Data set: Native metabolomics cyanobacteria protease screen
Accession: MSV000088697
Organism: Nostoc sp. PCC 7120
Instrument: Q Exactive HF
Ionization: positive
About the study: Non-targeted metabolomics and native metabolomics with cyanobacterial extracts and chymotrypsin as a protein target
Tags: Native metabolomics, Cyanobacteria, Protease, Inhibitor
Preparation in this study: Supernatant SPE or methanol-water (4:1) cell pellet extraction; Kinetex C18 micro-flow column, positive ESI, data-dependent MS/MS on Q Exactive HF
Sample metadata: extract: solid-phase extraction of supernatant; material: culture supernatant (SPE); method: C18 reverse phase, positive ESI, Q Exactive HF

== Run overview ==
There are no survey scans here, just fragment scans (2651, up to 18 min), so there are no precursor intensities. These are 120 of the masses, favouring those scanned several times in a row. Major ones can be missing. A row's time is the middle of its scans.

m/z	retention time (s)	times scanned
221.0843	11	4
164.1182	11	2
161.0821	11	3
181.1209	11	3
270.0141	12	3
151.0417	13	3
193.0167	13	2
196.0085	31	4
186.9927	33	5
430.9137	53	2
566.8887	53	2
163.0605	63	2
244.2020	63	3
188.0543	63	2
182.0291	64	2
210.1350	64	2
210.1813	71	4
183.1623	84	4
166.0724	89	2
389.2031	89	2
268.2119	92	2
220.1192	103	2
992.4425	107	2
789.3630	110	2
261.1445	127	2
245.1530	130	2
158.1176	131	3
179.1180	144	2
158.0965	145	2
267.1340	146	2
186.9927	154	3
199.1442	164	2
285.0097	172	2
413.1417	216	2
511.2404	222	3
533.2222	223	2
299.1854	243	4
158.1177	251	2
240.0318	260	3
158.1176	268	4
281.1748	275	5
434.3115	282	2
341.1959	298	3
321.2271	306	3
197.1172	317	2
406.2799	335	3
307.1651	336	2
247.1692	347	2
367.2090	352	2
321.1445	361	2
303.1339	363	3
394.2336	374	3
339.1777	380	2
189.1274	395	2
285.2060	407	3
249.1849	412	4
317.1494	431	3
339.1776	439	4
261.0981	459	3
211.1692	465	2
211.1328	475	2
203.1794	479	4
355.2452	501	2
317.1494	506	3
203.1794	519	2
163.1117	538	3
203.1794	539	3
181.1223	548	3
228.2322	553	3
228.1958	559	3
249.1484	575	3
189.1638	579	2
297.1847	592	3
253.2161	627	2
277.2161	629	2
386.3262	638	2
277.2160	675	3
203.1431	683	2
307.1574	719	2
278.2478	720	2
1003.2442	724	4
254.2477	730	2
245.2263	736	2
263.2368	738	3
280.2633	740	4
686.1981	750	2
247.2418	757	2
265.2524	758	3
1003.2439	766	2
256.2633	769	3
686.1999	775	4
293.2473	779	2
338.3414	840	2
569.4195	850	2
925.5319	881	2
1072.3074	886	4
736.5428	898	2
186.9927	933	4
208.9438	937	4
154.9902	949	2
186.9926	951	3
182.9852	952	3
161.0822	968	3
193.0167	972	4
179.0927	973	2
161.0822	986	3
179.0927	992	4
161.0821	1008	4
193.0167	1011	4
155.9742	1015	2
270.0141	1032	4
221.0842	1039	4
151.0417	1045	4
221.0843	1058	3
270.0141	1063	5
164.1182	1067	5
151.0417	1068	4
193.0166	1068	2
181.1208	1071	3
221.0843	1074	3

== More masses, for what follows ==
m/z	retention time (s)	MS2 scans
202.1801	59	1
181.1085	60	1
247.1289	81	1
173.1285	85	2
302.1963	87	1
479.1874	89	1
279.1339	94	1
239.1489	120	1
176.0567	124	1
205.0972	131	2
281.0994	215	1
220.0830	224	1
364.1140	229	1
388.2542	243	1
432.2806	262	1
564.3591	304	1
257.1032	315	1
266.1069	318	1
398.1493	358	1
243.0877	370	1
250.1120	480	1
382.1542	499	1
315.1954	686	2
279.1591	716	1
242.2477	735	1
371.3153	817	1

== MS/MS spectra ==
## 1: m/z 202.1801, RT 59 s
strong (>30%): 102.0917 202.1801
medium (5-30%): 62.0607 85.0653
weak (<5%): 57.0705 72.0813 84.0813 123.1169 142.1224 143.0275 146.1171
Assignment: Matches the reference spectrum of 4-Hydroxy-1-(2-hydroxyethyl)-2,2,6,6-tetramethylpiperidine. Formula C11H23NO2, ion [M+H]+, structure CC1(C)CC(O)CC(C)(C)N1CCO.
Peak assignments:
  57.0705 = C4H9+
  62.0607 = C2H8NO+
  84.0813 = C5H10N+ tetrahydropyridinium (piperidine type)
  85.0653 = C5H9O+
  102.0917 = C5H12NO+
  123.1169 = C9H15+
  146.1171 = C7H16NO2+ (loss of C4H8)
  202.1801 = C11H24NO2+ (precursor)

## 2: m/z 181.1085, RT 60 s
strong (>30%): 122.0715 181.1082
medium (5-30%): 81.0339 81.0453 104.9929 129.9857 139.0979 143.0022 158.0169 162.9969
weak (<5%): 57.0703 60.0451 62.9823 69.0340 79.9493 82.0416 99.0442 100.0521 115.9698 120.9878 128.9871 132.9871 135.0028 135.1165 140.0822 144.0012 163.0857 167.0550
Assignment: Tentatively N-[(4-amino-2-methylpyrimidin-5-yl)methyl]acetamide, CC(=O)NCc1cnc(C)nc1N (C8H12N4O, [M+H]+). This scan alone may not settle the call. Estimated probability 0.61.
Candidates for C8H12N4O [M+H]+, with the chance of each:
  0.61 N-[(4-amino-2-methylpyrimidin-5-yl)methyl]acetamide, CC(=O)NCc1cnc(C)nc1N
  0.39 other
Peak assignments:
  57.0703 = C4H9+
  60.0451 = C2H6NO+
  69.0340 = C4H5O+
  81.0339 = C5H5O+
  81.0453 = C4H5N2+
  122.0715 = C6H8N3+ (loss of C2H5NO)
  139.0979 = C6H11N4+ (loss of C2H2O)
  140.0822 = C6H10N3O+ (loss of C2H3N)
  181.1082 = C8H13N4O+ (precursor)

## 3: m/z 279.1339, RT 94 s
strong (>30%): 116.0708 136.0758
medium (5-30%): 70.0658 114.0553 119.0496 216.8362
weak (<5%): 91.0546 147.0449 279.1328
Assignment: tyrosyl-proline, C14H18N2O4, [M+H]+, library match (level 2). SMILES NC(Cc1ccc(O)cc1)C(=O)N1CCCC1C(=O)O. Class: Carboxylic acids and derivatives.
Peak assignments:
  70.0658 = C4H8N+ pyrrolinium (proline/pyrrolidine immonium)
  91.0546 = C7H7+ benzyl/tropylium
  114.0553 = C5H8NO2+ (*N1CCCC1C(=O)O)
  116.0708 = C5H10NO2+ (*N1CCCC1C(=O)O)
  119.0496 = C8H7O+
  136.0758 = C8H10NO+ tyrosine immonium
  147.0449 = C9H7O2+
  279.1328 = C14H19N2O4+ (precursor)

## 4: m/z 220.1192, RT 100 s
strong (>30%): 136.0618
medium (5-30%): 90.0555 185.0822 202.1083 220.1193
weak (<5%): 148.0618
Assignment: [M+H]+ of C10H13N5O: Zeatin, CC(=CCNc1nc[nH]c2ncnc1-2)CO. Estimated probability 0.93. Likely class: Imidazopyrimidines.
Candidates for C10H13N5O [M+H]+, with the chance of each:
  0.93 Zeatin, CC(=CCNc1nc[nH]c2ncnc1-2)CO
  0.07 other
Peak assignments:
  136.0618 = C5H6N5+ protonated adenine
  185.0822 = C10H9N4+ (loss of H2O + NH3)
  202.1083 = C10H12N5+ (loss of H2O)
  220.1193 = C10H14N5O+ (precursor)

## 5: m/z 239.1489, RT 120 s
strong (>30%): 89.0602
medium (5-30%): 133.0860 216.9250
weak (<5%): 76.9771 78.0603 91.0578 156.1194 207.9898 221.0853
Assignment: Tentatively pentaethylene glycol, OCCOCCOCCOCCOCCO (C10H22O6, [M+H]+). Estimated probability 0.51.
Candidates for C10H22O6 [M+H]+, with the chance of each:
  0.51 pentaethylene glycol, OCCOCCOCCOCCOCCO
  0.49 other
Peak assignments:
  89.0602 = C4H9O2+
  133.0860 = C6H13O3+

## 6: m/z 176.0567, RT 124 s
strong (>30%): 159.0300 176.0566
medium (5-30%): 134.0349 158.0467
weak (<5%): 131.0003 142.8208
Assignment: Likely N#Cc1c[nH]c2nc(N)[nH]c(=O)c12 (C7H5N5O, [M+H]+). Estimated probability 0.75.
Candidates for C7H5N5O [M+H]+, with the chance of each:
  0.75 N#Cc1c[nH]c2nc(N)[nH]c(=O)c12
  0.06 2-amino-8-ethynyl-1,7-dihydropurin-6-one, C#Cc1nc2nc(N)[nH]c(=O)c2[nH]1
  0.19 other
Peak assignments:
  134.0349 = C6H4N3O+ (loss of CH2N2)
  158.0467 = C7H4N5+ (loss of H2O)
  176.0566 = C7H6N5O+ (precursor)

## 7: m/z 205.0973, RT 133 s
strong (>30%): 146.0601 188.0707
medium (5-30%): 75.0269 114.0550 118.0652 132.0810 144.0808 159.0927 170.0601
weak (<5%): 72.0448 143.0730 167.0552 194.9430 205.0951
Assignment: [M+H]+, C11H12N2O2, NC(Cc1c[nH]c2ccccc12)C(=O)O, Tryptophan [level 2] Ambiguous: O=C(O)CNCc1c[nH]c2ccccc12 fits too. Belongs to Organoheterocyclic compounds / Indoles and derivatives.
Peak assignments:
  118.0652 = C8H8N+ (loss of C3H5NO2)
  132.0810 = C9H10N+ (loss of C2H3NO2)
  144.0808 = C10H10N+ (loss of CH3NO2)
  146.0601 = C9H8NO+ (loss of C2H5NO)
  159.0927 = C10H11N2+ (loss of CH2O2)
  170.0601 = C11H8NO+ (loss of H2O + NH3)
  188.0707 = C11H10NO2+ (loss of NH3)

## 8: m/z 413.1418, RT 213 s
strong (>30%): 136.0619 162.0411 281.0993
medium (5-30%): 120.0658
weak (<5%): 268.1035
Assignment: [M+H]+ of N6-Threonylcarbamoyladenosine (C15H20N6O8); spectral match. CC(O)C(NC(=O)Nc1ncnc2c1ncn2C1OC(CO)C(O)C1O)C(=O)O. Class: Nucleosides, nucleotides, and analogues / Purine nucleosides.
Peak assignments:
  120.0658 = C4H10NO3+ (*NC(C(=O)O)C(C)O)
  136.0619 = C5H6N5+ protonated adenine
  162.0411 = C6H4N5O+
  281.0993 = C10H13N6O4+ (*n1cnc2c(NC(=O)NC(C(=O)O)C(C)O)ncnc21)

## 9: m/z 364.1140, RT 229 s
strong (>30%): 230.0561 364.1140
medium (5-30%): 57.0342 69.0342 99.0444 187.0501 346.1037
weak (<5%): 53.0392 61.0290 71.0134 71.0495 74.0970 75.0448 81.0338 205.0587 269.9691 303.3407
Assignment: Likely 8-Hydroxy-5-deazaflavin, O=c1ccc2cc3c(=O)[nH]c(=O)[nH]c3n(CC(O)C(O)C(O)CO)c-2c1 (C16H17N3O7, [M+H]+). Estimated probability 0.77.
Candidates for C16H17N3O7 [M+H]+, with the chance of each:
  0.77 8-Hydroxy-5-deazaflavin, O=c1ccc2cc3c(=O)[nH]c(=O)[nH]c3n(CC(O)C(O)C(O)CO)c-2c1
  0.23 other
Peak assignments:
  57.0342 = C3H5O+
  69.0342 = C4H5O+
  74.0970 = C4H12N+
  81.0338 = C5H5O+
  99.0444 = C5H7O2+
  187.0501 = C10H7N2O2+
  230.0561 = C11H8N3O3+ (*n1c2cc(=O)ccc-2cc2c(=O)[nH]c(=O)[nH]c21)
  346.1037 = C16H16N3O6+ (loss of H2O)
  364.1140 = C16H18N3O7+ (precursor)

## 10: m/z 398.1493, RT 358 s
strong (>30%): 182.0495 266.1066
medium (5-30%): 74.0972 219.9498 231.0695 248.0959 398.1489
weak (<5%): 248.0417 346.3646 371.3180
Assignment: Likely 2-Methylthioribosyl-trans-zeatin, CSc1nc(NCC=C(C)CO)c2ncn(C3OC(CO)C(O)C3O)c2n1 (C16H23N5O5S, [M+H]+). Estimated probability 0.70.
Candidates for C16H23N5O5S [M+H]+, with the chance of each:
  0.70 2-Methylthioribosyl-trans-zeatin, CSc1nc(NCC=C(C)CO)c2ncn(C3OC(CO)C(O)C3O)c2n1
  0.30 other
Peak assignments:
  74.0972 = C4H12N+
  248.0959 = C10H18NO4S+
  266.1066 = C10H20NO5S+
  398.1489 = C16H24N5O5S+ (precursor)

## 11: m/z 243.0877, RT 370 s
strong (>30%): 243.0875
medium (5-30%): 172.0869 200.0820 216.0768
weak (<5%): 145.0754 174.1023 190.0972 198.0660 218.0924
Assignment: [M+H]+ of lumichrome (C12H10N4O2); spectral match. Cc1cc2nc3nc(O)nc(O)c3nc2cc1C Stereochemistry is not determined. Compound class: Organoheterocyclic compounds / Pteridines and derivatives.
Peak assignments:
  172.0869 = C10H10N3+ (loss of C2HNO2)
  198.0660 = C11H8N3O+ (loss of CH3NO)
  200.0820 = C11H10N3O+ (loss of HNCO)
  216.0768 = C11H10N3O2+ (loss of HCN)
  243.0875 = C12H11N4O2+ (precursor)

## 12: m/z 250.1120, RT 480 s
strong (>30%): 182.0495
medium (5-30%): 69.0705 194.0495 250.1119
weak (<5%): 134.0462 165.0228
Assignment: Tentatively N-(3-methylbut-2-enyl)-2-methylsulfanyl-7H-purin-6-amine, CSc1nc(NCC=C(C)C)c2[nH]cnc2n1 (C11H15N5S, [M+H]+). Estimated probability 0.62.
Candidates for C11H15N5S [M+H]+, with the chance of each:
  0.62 N-(3-methylbut-2-enyl)-2-methylsulfanyl-7H-purin-6-amine, CSc1nc(NCC=C(C)C)c2[nH]cnc2n1
  0.38 other
Peak assignments:
  69.0705 = C5H9+
  134.0462 = C5H4N5+
  182.0495 = C6H8N5S+ (loss of C5H8)
  194.0495 = C7H8N5S+ (loss of C4H8)
  250.1119 = C11H16N5S+ (precursor)

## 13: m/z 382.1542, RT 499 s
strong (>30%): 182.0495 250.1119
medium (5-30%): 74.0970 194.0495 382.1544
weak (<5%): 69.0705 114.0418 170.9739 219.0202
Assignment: Likely CSc1nc(NCC=C(C)C)c2ncn(C3OC(CO)C(O)C3O)c2n1 (C16H23N5O4S, [M+H]+). Estimated probability 0.77. Likely class: Purine nucleosides.
Candidates for C16H23N5O4S [M+H]+, with the chance of each:
  0.77 CSc1nc(NCC=C(C)C)c2ncn(C3OC(CO)C(O)C3O)c2n1
  0.23 other
Peak assignments:
  74.0970 = C4H12N+
  382.1544 = C16H24N5O4S+ (precursor)

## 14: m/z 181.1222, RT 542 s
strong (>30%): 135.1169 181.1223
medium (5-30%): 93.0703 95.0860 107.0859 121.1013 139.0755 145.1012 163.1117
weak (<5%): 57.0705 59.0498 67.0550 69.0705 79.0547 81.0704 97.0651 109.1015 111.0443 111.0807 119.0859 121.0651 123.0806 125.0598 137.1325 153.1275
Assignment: Neutral formula C11H16O2 ([M+H]+); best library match Dihydroactinidiolide, SMILES CC1(C)CCCC2(C)OC(=O)C=C12. (Organoheterocyclic compounds / Benzofurans).
Peak assignments:
  57.0705 = C4H9+
  59.0498 = C3H7O+
  67.0550 = C5H7+
  69.0705 = C5H9+
  79.0547 = C6H7+
  81.0704 = C6H9+
  93.0703 = C7H9+ (loss of C4H8O2)
  95.0860 = C7H11+ (loss of C4H6O2)
  97.0651 = C6H9O+ (loss of C5H8O)
  107.0859 = C8H11+ (loss of C3H6O2)
  109.1015 = C8H13+ (loss of C3H4O2)
  111.0443 = C6H7O2+ (loss of C5H10)
  119.0859 = C9H11+ (loss of C2H6O2)
  121.0651 = C8H9O+ (loss of C3H8O)
  121.1013 = C9H13+ (loss of C2H4O2)
  123.0806 = C8H11O+ (loss of C3H6O)
  125.0598 = C7H9O2+ (loss of C4H8)
  135.1169 = C10H15+ (loss of CH2O2)
  137.1325 = C10H17+ (loss of CO2)
  139.0755 = C8H11O2+ (loss of C3H6)
  145.1012 = C11H13+ (loss of 2 H2O)
  153.1275 = C10H17O+ (loss of CO)
  163.1117 = C11H15O+ (loss of H2O)
  181.1223 = C11H17O2+ (precursor)

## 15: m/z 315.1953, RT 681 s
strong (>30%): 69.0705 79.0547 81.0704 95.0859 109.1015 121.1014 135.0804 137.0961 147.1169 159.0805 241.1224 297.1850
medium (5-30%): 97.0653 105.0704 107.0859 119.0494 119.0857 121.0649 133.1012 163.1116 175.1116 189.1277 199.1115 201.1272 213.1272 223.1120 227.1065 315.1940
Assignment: Neutral formula C20H26O3 ([M+H]+); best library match 4-Oxoretinoic acid, SMILES O=C(O)C=C(C)C=CC=C(C)C=CC1=C(C)C(=O)CCC1(C)C.
Peak assignments:
  69.0705 = C5H9+
  79.0547 = C6H7+
  81.0704 = C6H9+
  95.0859 = C7H11+
  97.0653 = C6H9O+
  105.0704 = C8H9+
  109.1015 = C8H13+
  119.0494 = C8H7O+
  121.0649 = C8H9O+
  121.1014 = C9H13+
  133.1012 = C10H13+
  135.0804 = C9H11O+
  137.0961 = C9H13O+ (*C1=C(C)C(=O)CCC1(C)C)
  147.1169 = C11H15+
  159.0805 = C11H11O+
  163.1116 = C11H15O+ (*C=CC1=C(C)C(=O)CCC1(C)C)
  189.1277 = C13H17O+
  199.1115 = C14H15O+
  201.1272 = C14H17O+
  213.1272 = C15H17O+
  227.1065 = C15H15O2+ (loss of C5H12O)
  241.1224 = C16H17O2+ (loss of C4H10O)
  297.1850 = C20H25O2+ (loss of H2O)
  315.1940 = C20H27O3+ (precursor)

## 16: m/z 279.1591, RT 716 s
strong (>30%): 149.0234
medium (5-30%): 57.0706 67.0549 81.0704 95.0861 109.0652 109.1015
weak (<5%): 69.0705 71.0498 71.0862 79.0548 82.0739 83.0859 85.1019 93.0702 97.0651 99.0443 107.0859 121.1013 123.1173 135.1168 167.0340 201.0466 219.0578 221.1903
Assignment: Formula C16H22O4, ion [M+H]+. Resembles Dibutyl phthalate (CCCCOC(=O)c1ccccc1C(=O)OCCCC) but not peak for peak; possibly an isomer. The isomer O=C1CCC2(CC1)OOC1(O2)C2CC3CC(C2)CC1C3 fits about as well. Belongs to Benzenoids / Benzene and substituted derivatives.
Peak assignments:
  67.0549 = C5H7+
  69.0705 = C5H9+
  81.0704 = C6H9+
  93.0702 = C7H9+
  95.0861 = C7H11+
  109.1015 = C8H13+
  121.1013 = C9H13+
  123.1173 = C9H15+
  135.1168 = C10H15+
  149.0234 = C8H5O3+
  167.0340 = C8H7O4+

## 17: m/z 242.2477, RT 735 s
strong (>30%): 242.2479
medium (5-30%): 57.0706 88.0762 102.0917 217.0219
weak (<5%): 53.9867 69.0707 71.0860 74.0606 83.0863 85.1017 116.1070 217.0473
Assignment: [M+H]+ of C15H31NO; a weak lead is Pentadecanamide, CCCCCCCCCCCCCCC(N)=O or something close to it. Estimated probability 0.52. Likely class: Fatty Acyls.
Candidates for C15H31NO [M+H]+, with the chance of each:
  0.29 Pentadecanamide, CCCCCCCCCCCCCCC(N)=O
  0.71 other
Peak assignments:
  57.0706 = C4H9+
  69.0707 = C5H9+
  71.0860 = C5H11+
  74.0606 = C3H8NO+
  83.0863 = C6H11+
  85.1017 = C6H13+
  88.0762 = C4H10NO+
  102.0917 = C5H12NO+
  116.1070 = C6H14NO+
  242.2479 = C15H32NO+ (precursor)

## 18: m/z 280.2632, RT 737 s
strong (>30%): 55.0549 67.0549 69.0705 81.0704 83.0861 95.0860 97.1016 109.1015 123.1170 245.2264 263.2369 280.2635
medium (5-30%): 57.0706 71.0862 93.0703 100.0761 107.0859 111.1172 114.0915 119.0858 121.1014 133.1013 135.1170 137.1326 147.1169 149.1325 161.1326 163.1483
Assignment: Tentatively the lipid FA 18:2 amide (C18H33NO, [M+H]+). Estimated probability 0.66.
Peak assignments:
  55.0549 = C4H7+
  57.0706 = C4H9+
  67.0549 = C5H7+
  69.0705 = C5H9+
  71.0862 = C5H11+
  81.0704 = C6H9+
  83.0861 = C6H11+
  93.0703 = C7H9+
  95.0860 = C7H11+
  97.1016 = C7H13+
  100.0761 = C5H10NO+
  107.0859 = C8H11+
  109.1015 = C8H13+
  111.1172 = C8H15+
  114.0915 = C6H12NO+
  119.0858 = C9H11+
  121.1014 = C9H13+
  123.1170 = C9H15+
  133.1013 = C10H13+
  135.1170 = C10H15+
  137.1326 = C10H17+
  147.1169 = C11H15+
  149.1325 = C11H17+
  163.1483 = C12H19+
  245.2264 = C18H29+ (loss of H2O + NH3)
  263.2369 = C18H31O+ (loss of NH3)
  280.2635 = C18H34NO+ (precursor)

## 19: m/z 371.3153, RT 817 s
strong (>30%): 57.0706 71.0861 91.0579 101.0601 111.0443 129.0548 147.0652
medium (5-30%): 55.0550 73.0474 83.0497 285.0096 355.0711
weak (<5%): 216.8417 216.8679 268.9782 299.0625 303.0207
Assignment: Likely Di(2-ethylhexyl) adipate, CCCCC(CC)COC(=O)CCCCC(=O)OCC(CC)CCCC (C22H42O4, [M+H]+). Estimated probability 0.86. Likely class: Fatty Acyls.
Candidates for C22H42O4 [M+H]+, with the chance of each:
  0.86 Di(2-ethylhexyl) adipate, CCCCC(CC)COC(=O)CCCCC(=O)OCC(CC)CCCC
  0.14 other
Peak assignments:
  55.0550 = C4H7+
  57.0706 = C4H9+ (*CCCC)
  71.0861 = C5H11+
  83.0497 = C5H7O+
  101.0601 = C5H9O2+
  111.0443 = C6H7O2+
  129.0548 = C6H9O3+
  147.0652 = C6H11O4+

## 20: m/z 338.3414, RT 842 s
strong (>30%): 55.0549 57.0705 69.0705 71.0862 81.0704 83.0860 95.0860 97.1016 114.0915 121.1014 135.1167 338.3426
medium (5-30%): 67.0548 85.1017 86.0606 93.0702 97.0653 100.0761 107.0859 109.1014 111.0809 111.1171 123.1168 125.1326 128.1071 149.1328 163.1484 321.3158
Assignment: FA 22:1 amide, C22H43NO, [M+H]+ (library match). Compound class: fatty acid amide.
Peak assignments:
  55.0549 = C4H7+
  57.0705 = C4H9+
  67.0548 = C5H7+
  69.0705 = C5H9+
  71.0862 = C5H11+
  81.0704 = C6H9+
  83.0860 = C6H11+
  85.1017 = C6H13+
  86.0606 = C4H8NO+
  93.0702 = C7H9+
  95.0860 = C7H11+
  97.0653 = C6H9O+
  97.1016 = C7H13+
  100.0761 = C5H10NO+
  107.0859 = C8H11+
  109.1014 = C8H13+
  111.0809 = C7H11O+
  111.1171 = C8H15+
  114.0915 = C6H12NO+
  121.1014 = C9H13+
  123.1168 = C9H15+
  125.1326 = C9H17+
  128.1071 = C7H14NO+
  135.1167 = C10H15+
  149.1328 = C11H17+
  163.1484 = C12H19+
  321.3158 = C22H41O+ (loss of NH3)
  338.3426 = C22H44NO+ (precursor)

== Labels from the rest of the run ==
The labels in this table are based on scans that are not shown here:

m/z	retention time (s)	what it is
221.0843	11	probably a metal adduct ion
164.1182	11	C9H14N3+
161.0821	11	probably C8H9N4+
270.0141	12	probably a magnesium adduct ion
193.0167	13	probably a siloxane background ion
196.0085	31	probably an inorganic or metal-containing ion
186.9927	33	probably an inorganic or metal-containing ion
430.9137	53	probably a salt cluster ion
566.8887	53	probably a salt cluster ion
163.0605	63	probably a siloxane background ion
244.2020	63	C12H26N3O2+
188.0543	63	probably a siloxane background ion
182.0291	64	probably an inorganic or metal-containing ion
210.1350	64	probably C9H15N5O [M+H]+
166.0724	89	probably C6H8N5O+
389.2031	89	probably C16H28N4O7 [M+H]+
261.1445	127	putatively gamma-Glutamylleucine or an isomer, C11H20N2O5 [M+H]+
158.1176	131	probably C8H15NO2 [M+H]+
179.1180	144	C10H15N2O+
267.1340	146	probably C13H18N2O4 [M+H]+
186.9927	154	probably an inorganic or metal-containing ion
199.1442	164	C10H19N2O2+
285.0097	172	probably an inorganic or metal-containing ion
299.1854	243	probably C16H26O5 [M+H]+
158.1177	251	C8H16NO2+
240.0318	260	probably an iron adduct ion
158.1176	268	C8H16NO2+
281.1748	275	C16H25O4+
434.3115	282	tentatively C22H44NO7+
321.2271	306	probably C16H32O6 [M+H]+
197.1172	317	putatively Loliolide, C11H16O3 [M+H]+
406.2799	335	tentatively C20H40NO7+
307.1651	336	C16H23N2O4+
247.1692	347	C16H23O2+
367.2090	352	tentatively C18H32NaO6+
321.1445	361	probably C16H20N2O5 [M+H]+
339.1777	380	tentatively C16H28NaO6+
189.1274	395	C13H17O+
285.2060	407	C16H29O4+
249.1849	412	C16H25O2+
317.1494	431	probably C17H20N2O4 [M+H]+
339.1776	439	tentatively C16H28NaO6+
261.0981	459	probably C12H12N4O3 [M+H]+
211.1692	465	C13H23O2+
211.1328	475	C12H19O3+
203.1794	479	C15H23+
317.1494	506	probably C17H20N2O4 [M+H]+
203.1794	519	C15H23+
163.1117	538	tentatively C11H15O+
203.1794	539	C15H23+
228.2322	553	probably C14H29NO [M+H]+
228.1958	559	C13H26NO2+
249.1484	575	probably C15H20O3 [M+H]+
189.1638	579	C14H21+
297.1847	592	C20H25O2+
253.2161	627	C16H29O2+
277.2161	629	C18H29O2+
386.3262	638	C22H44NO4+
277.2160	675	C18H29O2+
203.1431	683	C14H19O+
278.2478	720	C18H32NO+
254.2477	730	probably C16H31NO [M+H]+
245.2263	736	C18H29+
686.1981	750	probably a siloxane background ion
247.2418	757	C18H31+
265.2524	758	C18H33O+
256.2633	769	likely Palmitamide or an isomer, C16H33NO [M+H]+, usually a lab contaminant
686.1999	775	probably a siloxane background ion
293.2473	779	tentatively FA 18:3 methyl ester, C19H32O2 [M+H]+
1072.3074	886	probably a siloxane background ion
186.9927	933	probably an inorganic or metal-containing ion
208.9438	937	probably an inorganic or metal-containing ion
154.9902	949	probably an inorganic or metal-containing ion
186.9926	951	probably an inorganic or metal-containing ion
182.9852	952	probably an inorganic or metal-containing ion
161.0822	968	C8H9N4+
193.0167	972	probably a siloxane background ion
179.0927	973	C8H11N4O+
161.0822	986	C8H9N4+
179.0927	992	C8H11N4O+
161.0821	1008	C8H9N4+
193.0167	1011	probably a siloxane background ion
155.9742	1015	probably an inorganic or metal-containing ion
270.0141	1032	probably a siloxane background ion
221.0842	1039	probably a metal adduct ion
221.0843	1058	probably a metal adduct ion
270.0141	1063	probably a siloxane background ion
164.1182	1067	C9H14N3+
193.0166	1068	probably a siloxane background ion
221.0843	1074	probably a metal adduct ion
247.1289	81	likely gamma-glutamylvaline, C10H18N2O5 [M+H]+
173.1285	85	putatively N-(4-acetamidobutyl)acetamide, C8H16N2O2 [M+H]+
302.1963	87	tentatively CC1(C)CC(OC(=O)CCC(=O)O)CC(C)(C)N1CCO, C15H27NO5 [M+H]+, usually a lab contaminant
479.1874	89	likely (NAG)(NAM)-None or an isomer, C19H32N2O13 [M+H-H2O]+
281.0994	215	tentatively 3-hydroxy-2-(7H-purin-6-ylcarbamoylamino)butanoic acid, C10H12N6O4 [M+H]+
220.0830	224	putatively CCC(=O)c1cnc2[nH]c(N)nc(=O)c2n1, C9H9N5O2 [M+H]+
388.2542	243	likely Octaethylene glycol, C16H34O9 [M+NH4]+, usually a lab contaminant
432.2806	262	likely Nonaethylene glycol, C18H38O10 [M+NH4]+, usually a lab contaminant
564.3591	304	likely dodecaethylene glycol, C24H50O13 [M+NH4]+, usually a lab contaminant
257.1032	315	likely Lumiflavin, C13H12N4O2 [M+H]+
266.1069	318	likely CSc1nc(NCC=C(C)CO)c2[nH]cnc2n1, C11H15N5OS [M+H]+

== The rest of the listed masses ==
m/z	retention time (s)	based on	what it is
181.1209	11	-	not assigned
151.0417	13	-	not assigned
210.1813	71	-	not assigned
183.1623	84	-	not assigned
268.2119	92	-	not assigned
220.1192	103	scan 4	Zeatin, C10H13N5O [M+H]+
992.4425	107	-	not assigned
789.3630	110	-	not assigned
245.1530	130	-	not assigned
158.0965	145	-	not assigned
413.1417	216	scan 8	putatively N6-Threonylcarbamoyladenosine, C15H20N6O8 [M+H]+
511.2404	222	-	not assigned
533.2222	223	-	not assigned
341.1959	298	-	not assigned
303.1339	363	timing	probably [M+H-H2O]+ of the molecule that gives 321.1445 (C16H20N2O5)
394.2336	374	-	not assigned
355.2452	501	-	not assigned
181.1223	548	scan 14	putatively Dihydroactinidiolide, C11H16O2 [M+H]+
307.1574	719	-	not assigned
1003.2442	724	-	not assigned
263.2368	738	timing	probably [M+H-NH3]+ of the molecule that gives 280.2633 (tentatively FA 18:2 amide)
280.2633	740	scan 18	tentatively FA 18:2 amide, C18H33NO [M+H]+
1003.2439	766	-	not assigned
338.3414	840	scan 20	putatively FA 22:1 amide, C22H43NO [M+H]+, usually a lab contaminant
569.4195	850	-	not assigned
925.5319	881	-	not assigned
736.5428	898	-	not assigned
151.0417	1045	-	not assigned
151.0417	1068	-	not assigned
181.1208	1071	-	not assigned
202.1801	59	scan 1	putatively 4-Hydroxy-1-(2-hydroxyethyl)-2,2,6,6-tetramethylpiperidine, C11H23NO2 [M+H]+, usually a lab contaminant
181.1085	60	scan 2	tentatively N-[(4-amino-2-methylpyrimidin-5-yl)methyl]acetamide, C8H12N4O [M+H]+
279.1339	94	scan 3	putatively tyrosyl-proline, C14H18N2O4 [M+H]+
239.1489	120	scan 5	tentatively pentaethylene glycol, C10H22O6 [M+H]+, usually a lab contaminant
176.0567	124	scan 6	likely N#Cc1c[nH]c2nc(N)[nH]c(=O)c12, C7H5N5O [M+H]+
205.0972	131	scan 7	putatively Tryptophan or an isomer, C11H12N2O2 [M+H]+
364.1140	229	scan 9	likely 8-Hydroxy-5-deazaflavin, C16H17N3O7 [M+H]+
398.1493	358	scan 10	likely 2-Methylthioribosyl-trans-zeatin, C16H23N5O5S [M+H]+
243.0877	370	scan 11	putatively lumichrome, C12H10N4O2 [M+H]+
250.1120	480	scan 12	tentatively N-(3-methylbut-2-enyl)-2-methylsulfanyl-7H-purin-6-amine, C11H15N5S [M+H]+
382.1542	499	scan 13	likely CSc1nc(NCC=C(C)C)c2ncn(C3OC(CO)C(O)C3O)c2n1, C16H23N5O4S [M+H]+
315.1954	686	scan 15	putatively 4-Oxoretinoic acid, C20H26O3 [M+H]+
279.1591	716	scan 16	tentatively Dibutyl phthalate or an isomer, C16H22O4 [M+H]+, usually a lab contaminant
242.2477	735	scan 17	tentatively Pentadecanamide or an isomer, C15H31NO [M+H]+
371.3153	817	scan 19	likely Di(2-ethylhexyl) adipate, C22H42O4 [M+H]+, usually a lab contaminant

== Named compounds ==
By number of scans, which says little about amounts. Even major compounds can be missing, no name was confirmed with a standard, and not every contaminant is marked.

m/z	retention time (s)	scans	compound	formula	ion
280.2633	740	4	tentatively FA 18:2 amide	C18H33NO	[M+H]+
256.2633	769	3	likely Palmitamide or an isomer, usually a lab contaminant	C16H33NO	[M+H]+
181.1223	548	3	putatively Dihydroactinidiolide	C11H16O2	[M+H]+
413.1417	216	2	putatively N6-Threonylcarbamoyladenosine	C15H20N6O8	[M+H]+
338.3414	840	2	putatively FA 22:1 amide, usually a lab contaminant	C22H43NO	[M+H]+
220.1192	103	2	Zeatin	C10H13N5O	[M+H]+
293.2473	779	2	tentatively FA 18:3 methyl ester	C19H32O2	[M+H]+
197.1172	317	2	putatively Loliolide	C11H16O3	[M+H]+
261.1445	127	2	putatively gamma-Glutamylleucine or an isomer	C11H20N2O5	[M+H]+
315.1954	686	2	putatively 4-Oxoretinoic acid	C20H26O3	[M+H]+
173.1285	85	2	putatively N-(4-acetamidobutyl)acetamide	C8H16N2O2	[M+H]+
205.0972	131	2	putatively Tryptophan or an isomer	C11H12N2O2	[M+H]+
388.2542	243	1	likely Octaethylene glycol, usually a lab contaminant	C16H34O9	[M+NH4]+
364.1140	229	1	likely 8-Hydroxy-5-deazaflavin	C16H17N3O7	[M+H]+
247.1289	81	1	likely gamma-glutamylvaline	C10H18N2O5	[M+H]+
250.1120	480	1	tentatively N-(3-methylbut-2-enyl)-2-methylsulfanyl-7H-purin-6-amine	C11H15N5S	[M+H]+
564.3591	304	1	likely dodecaethylene glycol, usually a lab contaminant	C24H50O13	[M+NH4]+
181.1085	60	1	tentatively N-[(4-amino-2-methylpyrimidin-5-yl)methyl]acetamide	C8H12N4O	[M+H]+
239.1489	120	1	tentatively pentaethylene glycol, usually a lab contaminant	C10H22O6	[M+H]+
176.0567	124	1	likely N#Cc1c[nH]c2nc(N)[nH]c(=O)c12	C7H5N5O	[M+H]+
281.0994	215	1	tentatively 3-hydroxy-2-(7H-purin-6-ylcarbamoylamino)butanoic acid	C10H12N6O4	[M+H]+
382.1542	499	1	likely CSc1nc(NCC=C(C)C)c2ncn(C3OC(CO)C(O)C3O)c2n1	C16H23N5O4S	[M+H]+
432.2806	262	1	likely Nonaethylene glycol, usually a lab contaminant	C18H38O10	[M+NH4]+
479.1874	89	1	likely (NAG)(NAM)-None or an isomer	C19H32N2O13	[M+H-H2O]+
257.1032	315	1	likely Lumiflavin	C13H12N4O2	[M+H]+
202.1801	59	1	putatively 4-Hydroxy-1-(2-hydroxyethyl)-2,2,6,6-tetramethylpiperidine, usually a lab contaminant	C11H23NO2	[M+H]+
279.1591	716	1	tentatively Dibutyl phthalate or an isomer, usually a lab contaminant	C16H22O4	[M+H]+
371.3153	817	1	likely Di(2-ethylhexyl) adipate, usually a lab contaminant	C22H42O4	[M+H]+
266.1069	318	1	likely CSc1nc(NCC=C(C)CO)c2[nH]cnc2n1	C11H15N5OS	[M+H]+
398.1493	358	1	likely 2-Methylthioribosyl-trans-zeatin	C16H23N5O5S	[M+H]+
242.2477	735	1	tentatively Pentadecanamide or an isomer	C15H31NO	[M+H]+
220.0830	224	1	putatively CCC(=O)c1cnc2[nH]c(N)nc(=O)c2n1	C9H9N5O2	[M+H]+
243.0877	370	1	putatively lumichrome	C12H10N4O2	[M+H]+
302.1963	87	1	tentatively CC1(C)CC(OC(=O)CCC(=O)O)CC(C)(C)N1CCO, usually a lab contaminant	C15H27NO5	[M+H]+
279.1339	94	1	putatively tyrosyl-proline	C14H18N2O4	[M+H]+